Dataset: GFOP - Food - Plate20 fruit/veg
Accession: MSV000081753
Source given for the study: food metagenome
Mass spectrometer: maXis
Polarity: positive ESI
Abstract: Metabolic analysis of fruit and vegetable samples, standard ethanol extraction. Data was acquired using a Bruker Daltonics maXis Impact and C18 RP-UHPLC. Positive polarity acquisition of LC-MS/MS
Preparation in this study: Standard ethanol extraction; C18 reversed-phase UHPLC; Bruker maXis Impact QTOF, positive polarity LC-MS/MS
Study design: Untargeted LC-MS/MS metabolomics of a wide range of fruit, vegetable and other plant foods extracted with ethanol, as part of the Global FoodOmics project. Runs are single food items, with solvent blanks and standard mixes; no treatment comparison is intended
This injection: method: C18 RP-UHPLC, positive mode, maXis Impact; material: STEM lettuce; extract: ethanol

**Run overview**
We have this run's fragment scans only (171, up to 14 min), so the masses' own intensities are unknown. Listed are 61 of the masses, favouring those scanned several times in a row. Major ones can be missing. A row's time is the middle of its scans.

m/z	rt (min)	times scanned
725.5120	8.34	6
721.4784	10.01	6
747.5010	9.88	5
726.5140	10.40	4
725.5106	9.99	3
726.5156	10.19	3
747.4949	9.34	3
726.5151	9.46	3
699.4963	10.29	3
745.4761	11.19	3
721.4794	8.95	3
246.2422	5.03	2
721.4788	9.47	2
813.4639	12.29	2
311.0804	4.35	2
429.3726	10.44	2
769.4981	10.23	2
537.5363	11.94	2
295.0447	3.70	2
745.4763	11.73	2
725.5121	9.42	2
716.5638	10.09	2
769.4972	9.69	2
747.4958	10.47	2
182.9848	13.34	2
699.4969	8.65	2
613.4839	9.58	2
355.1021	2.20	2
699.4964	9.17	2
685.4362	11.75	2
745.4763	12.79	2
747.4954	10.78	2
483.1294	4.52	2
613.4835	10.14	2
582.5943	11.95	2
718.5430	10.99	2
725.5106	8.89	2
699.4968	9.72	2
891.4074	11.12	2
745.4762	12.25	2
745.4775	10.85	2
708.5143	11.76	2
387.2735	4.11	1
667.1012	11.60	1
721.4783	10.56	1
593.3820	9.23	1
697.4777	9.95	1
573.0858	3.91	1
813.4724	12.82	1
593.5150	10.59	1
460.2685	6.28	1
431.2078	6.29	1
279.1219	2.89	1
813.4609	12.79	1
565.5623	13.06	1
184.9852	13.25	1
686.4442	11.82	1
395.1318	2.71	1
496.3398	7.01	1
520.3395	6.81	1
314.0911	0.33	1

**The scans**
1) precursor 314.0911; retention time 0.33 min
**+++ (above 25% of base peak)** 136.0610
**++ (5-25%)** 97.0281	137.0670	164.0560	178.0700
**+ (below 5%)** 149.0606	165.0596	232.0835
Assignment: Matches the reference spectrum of 5'-Deoxy-5'-(methylsulfinyl)adenosine. Formula C11H15N5O4S, ion [M+H]+, structure C1(n2cnc3c(N)ncnc32)OC(CS(C)=O)C(O)C1O.
Assigned peaks: 97.0281 = C5H5O2+ | 164.0560 = C6H6N5O+ loss of C5H10O3S

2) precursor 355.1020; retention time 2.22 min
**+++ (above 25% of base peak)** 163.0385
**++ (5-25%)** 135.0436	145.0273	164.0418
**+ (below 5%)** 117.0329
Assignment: Chlorogenic Acid, C16H18O9, [M+H]+, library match (level 2). SMILES O=C(C=Cc1ccc(O)c(O)c1)OC1CC(O)(C(=O)O)CC(O)C1O The spectrum does not separate it from Cryptochlorogenic acid (O=C(C=Cc1ccc(O)c(O)c1)OC1C(O)CC(O)(C(=O)O)CC1O). (Organic oxygen compounds / Organooxygen compounds).
Assigned peaks: 117.0329 = C8H5O+ | 135.0436 = C8H7O2+ | 145.0273 = C9H5O2+ | 163.0385 = C9H7O3+ loss of C7H12O6

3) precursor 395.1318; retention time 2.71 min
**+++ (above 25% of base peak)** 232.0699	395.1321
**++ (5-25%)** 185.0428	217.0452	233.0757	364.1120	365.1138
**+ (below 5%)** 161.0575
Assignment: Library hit: Syringin; C17H24O9; [M+Na]+; C(O)C1OC(Oc2c(OC)cc(C=CCO)cc2OC)C(O)C(O)C1O. No standard was run, so an isomer is possible.
Assigned peaks: 185.0428 = C6H10NaO5+ | 232.0699 = C11H13NaO4+• | 364.1120 = C16H21NaO8+• | 395.1321 = C17H24NaO9+ (precursor)

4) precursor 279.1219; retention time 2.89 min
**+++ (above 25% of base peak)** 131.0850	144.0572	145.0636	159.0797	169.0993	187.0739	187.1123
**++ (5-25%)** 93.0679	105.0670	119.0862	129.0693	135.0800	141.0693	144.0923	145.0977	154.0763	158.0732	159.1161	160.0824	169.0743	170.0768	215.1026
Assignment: Level 3: C15H18O5 | [M+H]+ | 11-B,13-Dihydro-lactucin or isomer | CC1=C2C(=O)C=C(CO)C2C2OC(=O)C(C)C2C(O)C1. (Organoheterocyclic compounds / Lactones).
Assigned peaks: 119.0862 = C9H11+ loss of C6H8O5 | 129.0693 = C10H9+ loss of C5H10O5 | 131.0850 = C10H11+ loss of C5H8O5 | 141.0693 = C11H9+ loss of C4H10O5 | 144.0572 = C10H8O+• | 144.0923 = C11H12+• | 145.0636 = C10H9O+ loss of C5H10O4 | 158.0732 = C11H10O+• | 159.0797 = C11H11O+ loss of C4H8O4 | 159.1161 = C12H15+ loss of C3H4O5 | 187.0739 = C12H11O2+ loss of C3H8O3 | 187.1123 = C13H15O+ loss of C2H4O4

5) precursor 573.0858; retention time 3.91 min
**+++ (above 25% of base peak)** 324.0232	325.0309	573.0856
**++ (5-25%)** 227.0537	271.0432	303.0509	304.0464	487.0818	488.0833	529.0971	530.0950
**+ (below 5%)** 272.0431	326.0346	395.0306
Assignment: Tentative: Quercetin 3-O-malonylglucoside (C24H22O15, [M+Na]+), O=C(O)CC(=O)OCC1OC(Oc2c(-c3ccc(O)c(O)c3)oc3cc(O)cc(O)c3c2=O)C(O)C(O)C1O, or a close isomer. Compound class: Phenylpropanoids and polyketides > Flavonoids.
Assigned peaks: 303.0509 = C15H11O7+ | 324.0232 = C15H9NaO7+• | 325.0309 = C15H10NaO7+ | 487.0818 = C21H20NaO12+ loss of C3H2O3 | 529.0971 = C23H22NaO13+ loss of CO2 | 573.0856 = C24H22NaO15+ (precursor)

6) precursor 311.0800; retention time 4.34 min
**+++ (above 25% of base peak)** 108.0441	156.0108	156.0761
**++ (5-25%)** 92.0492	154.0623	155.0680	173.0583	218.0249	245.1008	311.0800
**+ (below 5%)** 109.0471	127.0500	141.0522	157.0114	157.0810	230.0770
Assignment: [M+H]+ of C12H14N4O4S, probably Sulfadimethoxine, COc1cc(NS(=O)(=O)c2ccc(N)cc2)nc(OC)n1. Class: Benzene and substituted derivatives.
Structure candidates for C12H14N4O4S [M+H]+, most likely first: 0.79 Sulfadimethoxine, COc1cc(NS(=O)(=O)c2ccc(N)cc2)nc(OC)n1 | 0.09 sulphamoprine, COc1cc(OC)nc(NS(=O)(=O)c2ccc(N)cc2)n1 | 0.05 Sulfadoxine, COc1ncnc(NS(=O)(=O)c2ccc(N)cc2)c1OC | 0.07 not listed
Assigned peaks: 92.0492 = C6H6N+ (*c1ccc(N)cc1) | 108.0441 = C6H6NO+ | 127.0500 = C5H7N2O2+ loss of C7H8N2O2S | 154.0623 = C8H10O3+• | 156.0108 = C6H6NO2S+ (*S(=O)(=O)c1ccc(N)cc1) | 156.0761 = C6H10N3O2+ (*Nc1cc(OC)nc(OC)n1) | 311.0800 = C12H15N4O4S+ (precursor)

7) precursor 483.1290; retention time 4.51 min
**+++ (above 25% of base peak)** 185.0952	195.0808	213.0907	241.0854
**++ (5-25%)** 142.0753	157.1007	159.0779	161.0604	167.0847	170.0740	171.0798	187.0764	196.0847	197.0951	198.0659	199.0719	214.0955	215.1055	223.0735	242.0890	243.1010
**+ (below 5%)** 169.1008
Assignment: [M+H]+ of C25H22O10; probably lactucopicrin, C=C1C(=O)OC2C3C(COC(=O)C(=O)O)=CC(=O)C3=C(C)CC(OC(=O)Cc3ccc(O)cc3)C12 or a near isomer.
Structure candidates for C25H22O10 [M+H]+, most likely first: 0.48 lactucopicrin, C=C1C(=O)OC2C3C(COC(=O)C(=O)O)=CC(=O)C3=C(C)CC(OC(=O)Cc3ccc(O)cc3)C12 | 0.52 not listed
Assigned peaks: 157.1007 = C12H13+ | 161.0604 = C10H9O2+ | 167.0847 = C13H11+ | 169.1008 = C13H13+ | 171.0798 = C12H11O+ | 185.0952 = C13H13O+ | 187.0764 = C12H11O2+ | 195.0808 = C14H11O+ | 197.0951 = C14H13O+ | 213.0907 = C14H13O2+ | 215.1055 = C14H15O2+ | 241.0854 = C15H13O3+ | 243.1010 = C15H15O3+

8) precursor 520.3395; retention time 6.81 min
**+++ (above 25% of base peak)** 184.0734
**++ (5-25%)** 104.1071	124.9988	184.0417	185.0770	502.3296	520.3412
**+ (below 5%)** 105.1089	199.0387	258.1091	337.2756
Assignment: [M+H]+ of LPC 18:2, C26H50NO7P (rule-based lipid annotation).
Assigned peaks: 104.1071 = C5H14NO+ | 124.9988 = C2H6O4P+ | 184.0734 = C5H15NO4P+ | 502.3296 = C26H49NO6P+ loss of H2O | 520.3412 = C26H51NO7P+ (precursor)

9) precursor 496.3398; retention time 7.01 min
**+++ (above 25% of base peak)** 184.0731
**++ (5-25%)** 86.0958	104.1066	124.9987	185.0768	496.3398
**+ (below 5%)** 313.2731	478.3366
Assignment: Level 3: LPC 16:0 | C24H50NO7P | [M+H]+.
Assigned peaks: 86.0958 = C5H12N+ | 104.1066 = C5H14NO+ | 124.9987 = C2H6O4P+ | 184.0731 = C5H15NO4P+ | 313.2731 = C19H37O3+ loss of C5H14NO4P | 496.3398 = C24H51NO7P+ (precursor)

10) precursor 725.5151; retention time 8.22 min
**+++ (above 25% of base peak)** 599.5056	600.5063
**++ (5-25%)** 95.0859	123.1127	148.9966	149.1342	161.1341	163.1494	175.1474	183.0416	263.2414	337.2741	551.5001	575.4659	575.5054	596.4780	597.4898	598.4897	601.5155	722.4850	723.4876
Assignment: C41H74O8P+; most likely C41H73O8P as [M+H]+. No structure assigned.
Assigned peaks: 95.0859 = C7H11+ | 175.1474 = C13H19+ | 183.0416 = C5H12O5P+ | 337.2741 = C21H37O3+ | 551.5001 = C35H67O4+ loss of C6H7O4P | 575.4659 = C36H63O5+ loss of C5H11O3P | 597.4898 = C39H65O4+ | 599.5056 = C39H67O4+ loss of C2H7O4P | 601.5155 = C39H69O4+ loss of C2H5O4P

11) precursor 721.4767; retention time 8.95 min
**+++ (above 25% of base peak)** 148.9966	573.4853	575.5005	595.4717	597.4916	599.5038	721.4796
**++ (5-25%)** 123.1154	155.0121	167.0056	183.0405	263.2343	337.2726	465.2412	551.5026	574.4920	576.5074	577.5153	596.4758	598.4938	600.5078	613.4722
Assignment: [M+Na]+ of C39H71O8P: CCC=CCC=CCC=CCCCCCCCC(=O)OC(COC(=O)CCCCCCCCCCCCCCC)COP(=O)(O)OCC, or an isomer much like it. Class: Glycerophospholipids.
Structure candidates for C39H71O8P [M+Na]+, most likely first: 0.44 CCC=CCC=CCC=CCCCCCCCC(=O)OC(COC(=O)CCCCCCCCCCCCCCC)COP(=O)(O)OCC | 0.04 CCCC=CCC=CCCCCCCCC(=O)OC(COC(=O)CCCCCCCC=CCCCCCCCC)COP(=O)(O)OCC | 0.03 CCC=CCC=CCC=CCCCCCCCCCC(=O)OC(COC(=O)CCCCCCCCCCCCC)COP(=O)(O)OCC | 0.49 not listed
Assigned peaks: 148.9966 = C2H7NaO4P+ | 263.2343 = C16H32NaO+ | 599.5038 = C37H68NaO4+ loss of C2H3O4P | 613.4722 = C37H67NaO3P+ loss of C2H4O5 | 721.4796 = C39H71NaO8P+ (precursor)

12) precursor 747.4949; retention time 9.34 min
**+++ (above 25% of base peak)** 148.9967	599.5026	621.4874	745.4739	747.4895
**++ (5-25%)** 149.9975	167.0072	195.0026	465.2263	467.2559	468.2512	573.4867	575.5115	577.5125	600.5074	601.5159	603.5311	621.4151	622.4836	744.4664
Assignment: C41H73NaO8P+; most likely C41H73O8P as [M+Na]+. No structure assigned. Class: Glycerophospholipids.
Assigned peaks: 148.9967 = C2H7NaO4P+ | 167.0072 = C2H9NaO5P+ | 195.0026 = C3H9NaO6P+ | 747.4895 = C41H73NaO8P+ (precursor)

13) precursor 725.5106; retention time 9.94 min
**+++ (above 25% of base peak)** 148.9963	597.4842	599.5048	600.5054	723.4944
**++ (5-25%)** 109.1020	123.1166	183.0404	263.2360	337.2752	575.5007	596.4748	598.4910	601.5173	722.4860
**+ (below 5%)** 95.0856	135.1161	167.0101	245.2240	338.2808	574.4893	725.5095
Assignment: Tentatively CCCCCC=CCC=CCCCCCCCC(=O)OCC(COP(=O)(O)OCC)OC(=O)CCCCCCCC=CCC=CCCCCC or a related isomer (C41H73O8P, [M+H]+). Class: Glycerophospholipids.
Assigned peaks: 109.1020 = C8H13+ | 123.1166 = C9H15+ | 183.0404 = C5H12O5P+ | 263.2360 = C18H31O+ | 337.2752 = C21H37O3+ | 599.5048 = C39H67O4+ loss of C2H7O4P | 601.5173 = C39H69O4+ loss of C2H5O4P | 725.5095 = C41H74O8P+ (precursor)

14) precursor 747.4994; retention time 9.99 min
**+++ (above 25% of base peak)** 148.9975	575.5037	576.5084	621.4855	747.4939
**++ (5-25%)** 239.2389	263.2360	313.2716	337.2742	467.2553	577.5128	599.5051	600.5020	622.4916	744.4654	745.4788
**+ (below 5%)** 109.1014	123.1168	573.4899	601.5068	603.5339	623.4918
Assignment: Tentatively CCCCCC=CCC=CCCCCCCCC(=O)OCC(COP(=O)(O)OCC)OC(=O)CCCCCCCC=CCC=CCCCCC or a related isomer (C41H73O8P, [M+Na]+).
Assigned peaks: 148.9975 = C2H7NaO4P+ | 313.2716 = C19H37O3+ | 337.2742 = C21H37O3+ | 573.4899 = C37H65O4+ loss of C4H8NaO4P | 747.4939 = C41H73NaO8P+ (precursor)

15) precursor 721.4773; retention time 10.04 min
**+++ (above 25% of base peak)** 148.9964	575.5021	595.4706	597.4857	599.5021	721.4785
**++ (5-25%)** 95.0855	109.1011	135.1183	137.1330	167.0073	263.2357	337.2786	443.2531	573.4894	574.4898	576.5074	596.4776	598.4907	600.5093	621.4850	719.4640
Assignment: [M+Na]+ of C39H71O8P: CCC=CCC=CCC=CCCCCCCCC(=O)OC(COC(=O)CCCCCCCCCCCCCCC)COP(=O)(O)OCC, or an isomer much like it. Class: Glycerophospholipids.
Structure candidates for C39H71O8P [M+Na]+, most likely first: 0.44 CCC=CCC=CCC=CCCCCCCCC(=O)OC(COC(=O)CCCCCCCCCCCCCCC)COP(=O)(O)OCC | 0.04 CCCC=CCC=CCCCCCCCC(=O)OC(COC(=O)CCCCCCCC=CCCCCCCCC)COP(=O)(O)OCC | 0.03 CCC=CCC=CCC=CCCCCCCCCCC(=O)OC(COC(=O)CCCCCCCCCCCCC)COP(=O)(O)OCC | 0.49 not listed
Assigned peaks: 95.0855 = C7H11+ | 109.1011 = C8H13+ | 137.1330 = C10H17+ | 148.9964 = C2H7NaO4P+ | 167.0073 = C2H9NaO5P+ | 573.4894 = C37H65O4+ loss of C2H6NaO4P | 597.4857 = C37H66NaO4+ loss of C2H5O4P | 599.5021 = C37H68NaO4+ loss of C2H3O4P | 721.4785 = C39H71NaO8P+ (precursor)

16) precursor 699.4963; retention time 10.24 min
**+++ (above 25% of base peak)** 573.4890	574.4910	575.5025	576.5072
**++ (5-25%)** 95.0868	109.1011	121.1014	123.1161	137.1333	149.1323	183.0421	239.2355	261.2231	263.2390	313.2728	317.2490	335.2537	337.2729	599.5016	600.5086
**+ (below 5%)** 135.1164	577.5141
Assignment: [M+H]+ of C39H71O8P: CCC=CCC=CCC=CCCCCCCCC(=O)OC(COC(=O)CCCCCCCCCCCCCCC)COP(=O)(O)OCC, or an isomer much like it. Class: Glycerophospholipids.
Structure candidates for C39H71O8P [M+H]+, most likely first: 0.32 CCC=CCC=CCC=CCCCCCCCC(=O)OC(COC(=O)CCCCCCCCCCCCCCC)COP(=O)(O)OCC | 0.68 not listed
Assigned peaks: 109.1011 = C8H13+ | 121.1014 = C9H13+ | 123.1161 = C9H15+ | 135.1164 = C10H15+ | 137.1333 = C10H17+ | 149.1323 = C11H17+ | 183.0421 = C5H12O5P+ | 239.2355 = C16H31O+ | 261.2231 = C18H29O+ | 313.2728 = C19H37O3+ | 317.2490 = C21H33O2+ | 337.2729 = C21H37O3+ | 573.4890 = C37H65O4+ loss of C2H7O4P | 599.5016 = C39H67O4+ | 600.5086 = C39H68O4+•

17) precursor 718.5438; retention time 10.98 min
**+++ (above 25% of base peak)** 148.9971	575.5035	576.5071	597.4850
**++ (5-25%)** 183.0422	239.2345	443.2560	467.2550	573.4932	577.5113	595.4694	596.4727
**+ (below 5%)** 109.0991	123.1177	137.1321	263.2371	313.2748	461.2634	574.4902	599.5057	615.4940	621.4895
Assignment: [M+NH4]+ of C39H73O8P: 1-palmitoyl-2-linoleoyl-glycero-3-phosphoethanol, CCCCCC=CCC=CCCCCCCCC(=O)OC(COC(=O)CCCCCCCCCCCCCCC)COP(=O)(O)OCC, or an isomer much like it. Class: Glycerophospholipids.
Structure candidates for C39H73O8P [M+NH4]+, most likely first: 0.35 1-palmitoyl-2-linoleoyl-glycero-3-phosphoethanol, CCCCCC=CCC=CCCCCCCCC(=O)OC(COC(=O)CCCCCCCCCCCCCCC)COP(=O)(O)OCC | 0.08 CCCCCC=CCC=CCCCCCCCC(=O)OCC(COP(=O)(O)OCC)OC(=O)CCCCCCCCCCCCCCC | 0.57 not listed
Assigned peaks: 123.1177 = C9H15+ | 183.0422 = C5H12O5P+ | 263.2371 = C18H31O+ | 313.2748 = C19H37O3+ | 461.2634 = C23H42O7P+ | 595.4694 = C32H68O7P+ loss of C7H9NO | 597.4850 = C32H70O7P+ loss of C7H7NO

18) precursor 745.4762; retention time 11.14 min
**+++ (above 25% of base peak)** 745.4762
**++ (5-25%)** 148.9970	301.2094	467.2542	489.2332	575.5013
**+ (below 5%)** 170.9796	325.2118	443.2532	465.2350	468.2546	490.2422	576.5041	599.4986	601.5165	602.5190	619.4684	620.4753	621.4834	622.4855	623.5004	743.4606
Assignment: C41H71NaO8P+; most likely C41H71O8P as [M+Na]+. No structure assigned. Class: Glycerophospholipids. This scan alone may not settle the call.
Assigned peaks: 148.9970 = C2H7NaO4P+ | 465.2350 = C23H39NaO6P+ | 490.2422 = C25H40NaO6P+• | 621.4834 = C39H66NaO4+ loss of C2H5O4P | 623.5004 = C39H68NaO4+ loss of C2H3O4P | 745.4762 = C41H71NaO8P+ (precursor)

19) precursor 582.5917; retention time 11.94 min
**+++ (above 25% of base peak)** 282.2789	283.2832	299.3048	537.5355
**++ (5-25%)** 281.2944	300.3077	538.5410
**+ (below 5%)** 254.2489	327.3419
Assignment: [M+NH4]+ of C36H72N2O2; probably N-[2-(hexadecanoylamino)ethyl]octadecanamide, CCCCCCCCCCCCCCCCCC(=O)NCCNC(=O)CCCCCCCCCCCCCCC or a near isomer.
Assigned peaks: 281.2944 = C18H37N2+ | 282.2789 = C18H36NO+ | 299.3048 = C18H39N2O+ | 537.5355 = C34H69N2O2+ loss of C2H7N

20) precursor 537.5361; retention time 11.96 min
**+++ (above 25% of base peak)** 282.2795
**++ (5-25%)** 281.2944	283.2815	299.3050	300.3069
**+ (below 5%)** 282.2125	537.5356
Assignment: Tentatively N-[2-(hexadecanoylamino)ethyl]hexadecanamide, CCCCCCCCCCCCCCCC(=O)NCCNC(=O)CCCCCCCCCCCCCCC or a related isomer (C34H68N2O2, [M+H]+). Class: Fatty Acyls.
Assigned peaks: 281.2944 = C18H37N2+ | 282.2795 = C18H36NO+ | 299.3050 = C18H39N2O+ | 537.5356 = C34H69N2O2+ (precursor)

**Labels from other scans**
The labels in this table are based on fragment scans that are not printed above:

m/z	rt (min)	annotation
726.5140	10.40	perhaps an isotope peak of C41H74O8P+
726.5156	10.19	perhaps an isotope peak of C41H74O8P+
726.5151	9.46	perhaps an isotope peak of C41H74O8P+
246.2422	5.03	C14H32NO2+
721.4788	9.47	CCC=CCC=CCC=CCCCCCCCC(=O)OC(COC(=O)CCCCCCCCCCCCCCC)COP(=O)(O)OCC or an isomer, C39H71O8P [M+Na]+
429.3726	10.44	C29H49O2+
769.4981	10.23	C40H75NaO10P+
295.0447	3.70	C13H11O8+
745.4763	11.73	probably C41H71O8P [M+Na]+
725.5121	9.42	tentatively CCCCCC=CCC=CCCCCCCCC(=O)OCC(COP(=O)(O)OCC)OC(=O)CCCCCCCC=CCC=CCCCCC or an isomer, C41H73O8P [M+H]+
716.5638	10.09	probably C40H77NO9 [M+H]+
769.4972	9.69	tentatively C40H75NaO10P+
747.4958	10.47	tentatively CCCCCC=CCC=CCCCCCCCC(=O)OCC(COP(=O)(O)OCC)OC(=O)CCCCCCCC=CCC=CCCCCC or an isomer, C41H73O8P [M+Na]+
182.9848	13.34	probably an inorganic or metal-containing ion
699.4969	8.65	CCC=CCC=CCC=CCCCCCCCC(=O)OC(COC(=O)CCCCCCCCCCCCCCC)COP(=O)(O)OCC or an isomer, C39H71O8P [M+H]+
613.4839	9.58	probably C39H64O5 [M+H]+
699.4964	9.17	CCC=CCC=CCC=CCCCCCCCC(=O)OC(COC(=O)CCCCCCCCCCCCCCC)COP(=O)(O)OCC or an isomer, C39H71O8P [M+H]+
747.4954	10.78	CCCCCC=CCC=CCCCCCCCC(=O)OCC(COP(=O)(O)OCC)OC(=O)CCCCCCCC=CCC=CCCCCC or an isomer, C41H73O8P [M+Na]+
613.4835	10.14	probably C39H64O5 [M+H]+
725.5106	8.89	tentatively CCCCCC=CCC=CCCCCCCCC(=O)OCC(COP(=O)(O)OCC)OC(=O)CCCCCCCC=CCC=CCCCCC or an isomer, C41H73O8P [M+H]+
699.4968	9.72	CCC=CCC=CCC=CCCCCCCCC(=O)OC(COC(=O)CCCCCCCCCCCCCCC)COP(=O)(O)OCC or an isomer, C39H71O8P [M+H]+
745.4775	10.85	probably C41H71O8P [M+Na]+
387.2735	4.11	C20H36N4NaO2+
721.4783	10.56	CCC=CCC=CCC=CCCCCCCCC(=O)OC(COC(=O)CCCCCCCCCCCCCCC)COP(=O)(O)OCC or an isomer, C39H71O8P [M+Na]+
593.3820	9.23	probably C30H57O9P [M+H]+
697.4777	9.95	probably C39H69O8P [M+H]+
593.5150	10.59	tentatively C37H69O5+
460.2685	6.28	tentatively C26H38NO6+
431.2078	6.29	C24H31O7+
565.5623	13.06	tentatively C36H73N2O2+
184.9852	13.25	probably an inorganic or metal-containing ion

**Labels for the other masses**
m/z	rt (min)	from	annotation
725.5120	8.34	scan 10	probably C41H73O8P [M+H]+
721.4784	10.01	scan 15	CCC=CCC=CCC=CCCCCCCCC(=O)OC(COC(=O)CCCCCCCCCCCCCCC)COP(=O)(O)OCC or an isomer, C39H71O8P [M+Na]+
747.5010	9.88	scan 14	tentatively CCCCCC=CCC=CCCCCCCCC(=O)OCC(COP(=O)(O)OCC)OC(=O)CCCCCCCC=CCC=CCCCCC or an isomer, C41H73O8P [M+Na]+
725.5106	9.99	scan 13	tentatively CCCCCC=CCC=CCCCCCCCC(=O)OCC(COP(=O)(O)OCC)OC(=O)CCCCCCCC=CCC=CCCCCC or an isomer, C41H73O8P [M+H]+
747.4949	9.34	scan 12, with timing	probably [M+Na]+ of the molecule that gives 725.5121 (C41H73O8P)
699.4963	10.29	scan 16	CCC=CCC=CCC=CCCCCCCCC(=O)OC(COC(=O)CCCCCCCCCCCCCCC)COP(=O)(O)OCC or an isomer, C39H71O8P [M+H]+
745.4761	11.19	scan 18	probably C41H71O8P [M+Na]+
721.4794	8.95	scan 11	CCC=CCC=CCC=CCCCCCCCC(=O)OC(COC(=O)CCCCCCCCCCCCCCC)COP(=O)(O)OCC or an isomer, C39H71O8P [M+Na]+
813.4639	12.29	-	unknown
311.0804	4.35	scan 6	likely Sulfadimethoxine, C12H14N4O4S [M+H]+, often an added standard
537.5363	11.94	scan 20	tentatively N-[2-(hexadecanoylamino)ethyl]hexadecanamide or an isomer, C34H68N2O2 [M+H]+, usually a lab contaminant
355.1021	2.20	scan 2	putatively Chlorogenic Acid or an isomer, C16H18O9 [M+H]+
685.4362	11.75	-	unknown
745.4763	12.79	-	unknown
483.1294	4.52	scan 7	likely lactucopicrin or an isomer, C25H22O10 [M+H]+
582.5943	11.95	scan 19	likely N-[2-(hexadecanoylamino)ethyl]octadecanamide or an isomer, C36H72N2O2 [M+NH4]+, usually a lab contaminant
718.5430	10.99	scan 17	1-palmitoyl-2-linoleoyl-glycero-3-phosphoethanol or an isomer, C39H73O8P [M+NH4]+
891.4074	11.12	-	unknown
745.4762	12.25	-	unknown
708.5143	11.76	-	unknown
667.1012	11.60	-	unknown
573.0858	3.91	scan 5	tentatively Quercetin 3-O-malonylglucoside or an isomer, C24H22O15 [M+Na]+
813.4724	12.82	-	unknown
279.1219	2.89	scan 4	tentatively 11-B,13-Dihydro-lactucin or an isomer, C15H18O5 [M+H]+
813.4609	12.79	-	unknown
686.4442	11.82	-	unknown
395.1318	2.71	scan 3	putatively Syringin or an isomer, C17H24O9 [M+Na]+
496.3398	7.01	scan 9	LPC 16:0, C24H50NO7P [M+H]+
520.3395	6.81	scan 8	LPC 18:2, C26H50NO7P [M+H]+
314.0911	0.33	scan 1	putatively 5'-Deoxy-5'-(methylsulfinyl)adenosine, C11H15N5O4S [M+H]+

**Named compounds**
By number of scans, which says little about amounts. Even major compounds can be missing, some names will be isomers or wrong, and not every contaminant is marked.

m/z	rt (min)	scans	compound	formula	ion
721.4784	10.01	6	CCC=CCC=CCC=CCCCCCCCC(=O)OC(COC(=O)CCCCCCCCCCCCCCC)COP(=O)(O)OCC or an isomer	C39H71O8P	[M+Na]+
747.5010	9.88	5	tentatively CCCCCC=CCC=CCCCCCCCC(=O)OCC(COP(=O)(O)OCC)OC(=O)CCCCCCCC=CCC=CCCCCC or an isomer	C41H73O8P	[M+Na]+
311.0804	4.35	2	likely Sulfadimethoxine, often an added standard	C12H14N4O4S	[M+H]+
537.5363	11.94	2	tentatively N-[2-(hexadecanoylamino)ethyl]hexadecanamide or an isomer, usually a lab contaminant	C34H68N2O2	[M+H]+
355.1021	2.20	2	putatively Chlorogenic Acid or an isomer	C16H18O9	[M+H]+
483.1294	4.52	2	likely lactucopicrin or an isomer	C25H22O10	[M+H]+
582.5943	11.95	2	likely N-[2-(hexadecanoylamino)ethyl]octadecanamide or an isomer, usually a lab contaminant	C36H72N2O2	[M+NH4]+
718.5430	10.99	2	1-palmitoyl-2-linoleoyl-glycero-3-phosphoethanol or an isomer	C39H73O8P	[M+NH4]+
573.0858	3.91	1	tentatively Quercetin 3-O-malonylglucoside or an isomer	C24H22O15	[M+Na]+
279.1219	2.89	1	tentatively 11-B,13-Dihydro-lactucin or an isomer	C15H18O5	[M+H]+
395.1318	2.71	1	putatively Syringin or an isomer	C17H24O9	[M+Na]+
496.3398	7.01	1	LPC 16:0	C24H50NO7P	[M+H]+
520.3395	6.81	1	LPC 18:2	C26H50NO7P	[M+H]+
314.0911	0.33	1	putatively 5'-Deoxy-5'-(methylsulfinyl)adenosine	C11H15N5O4S	[M+H]+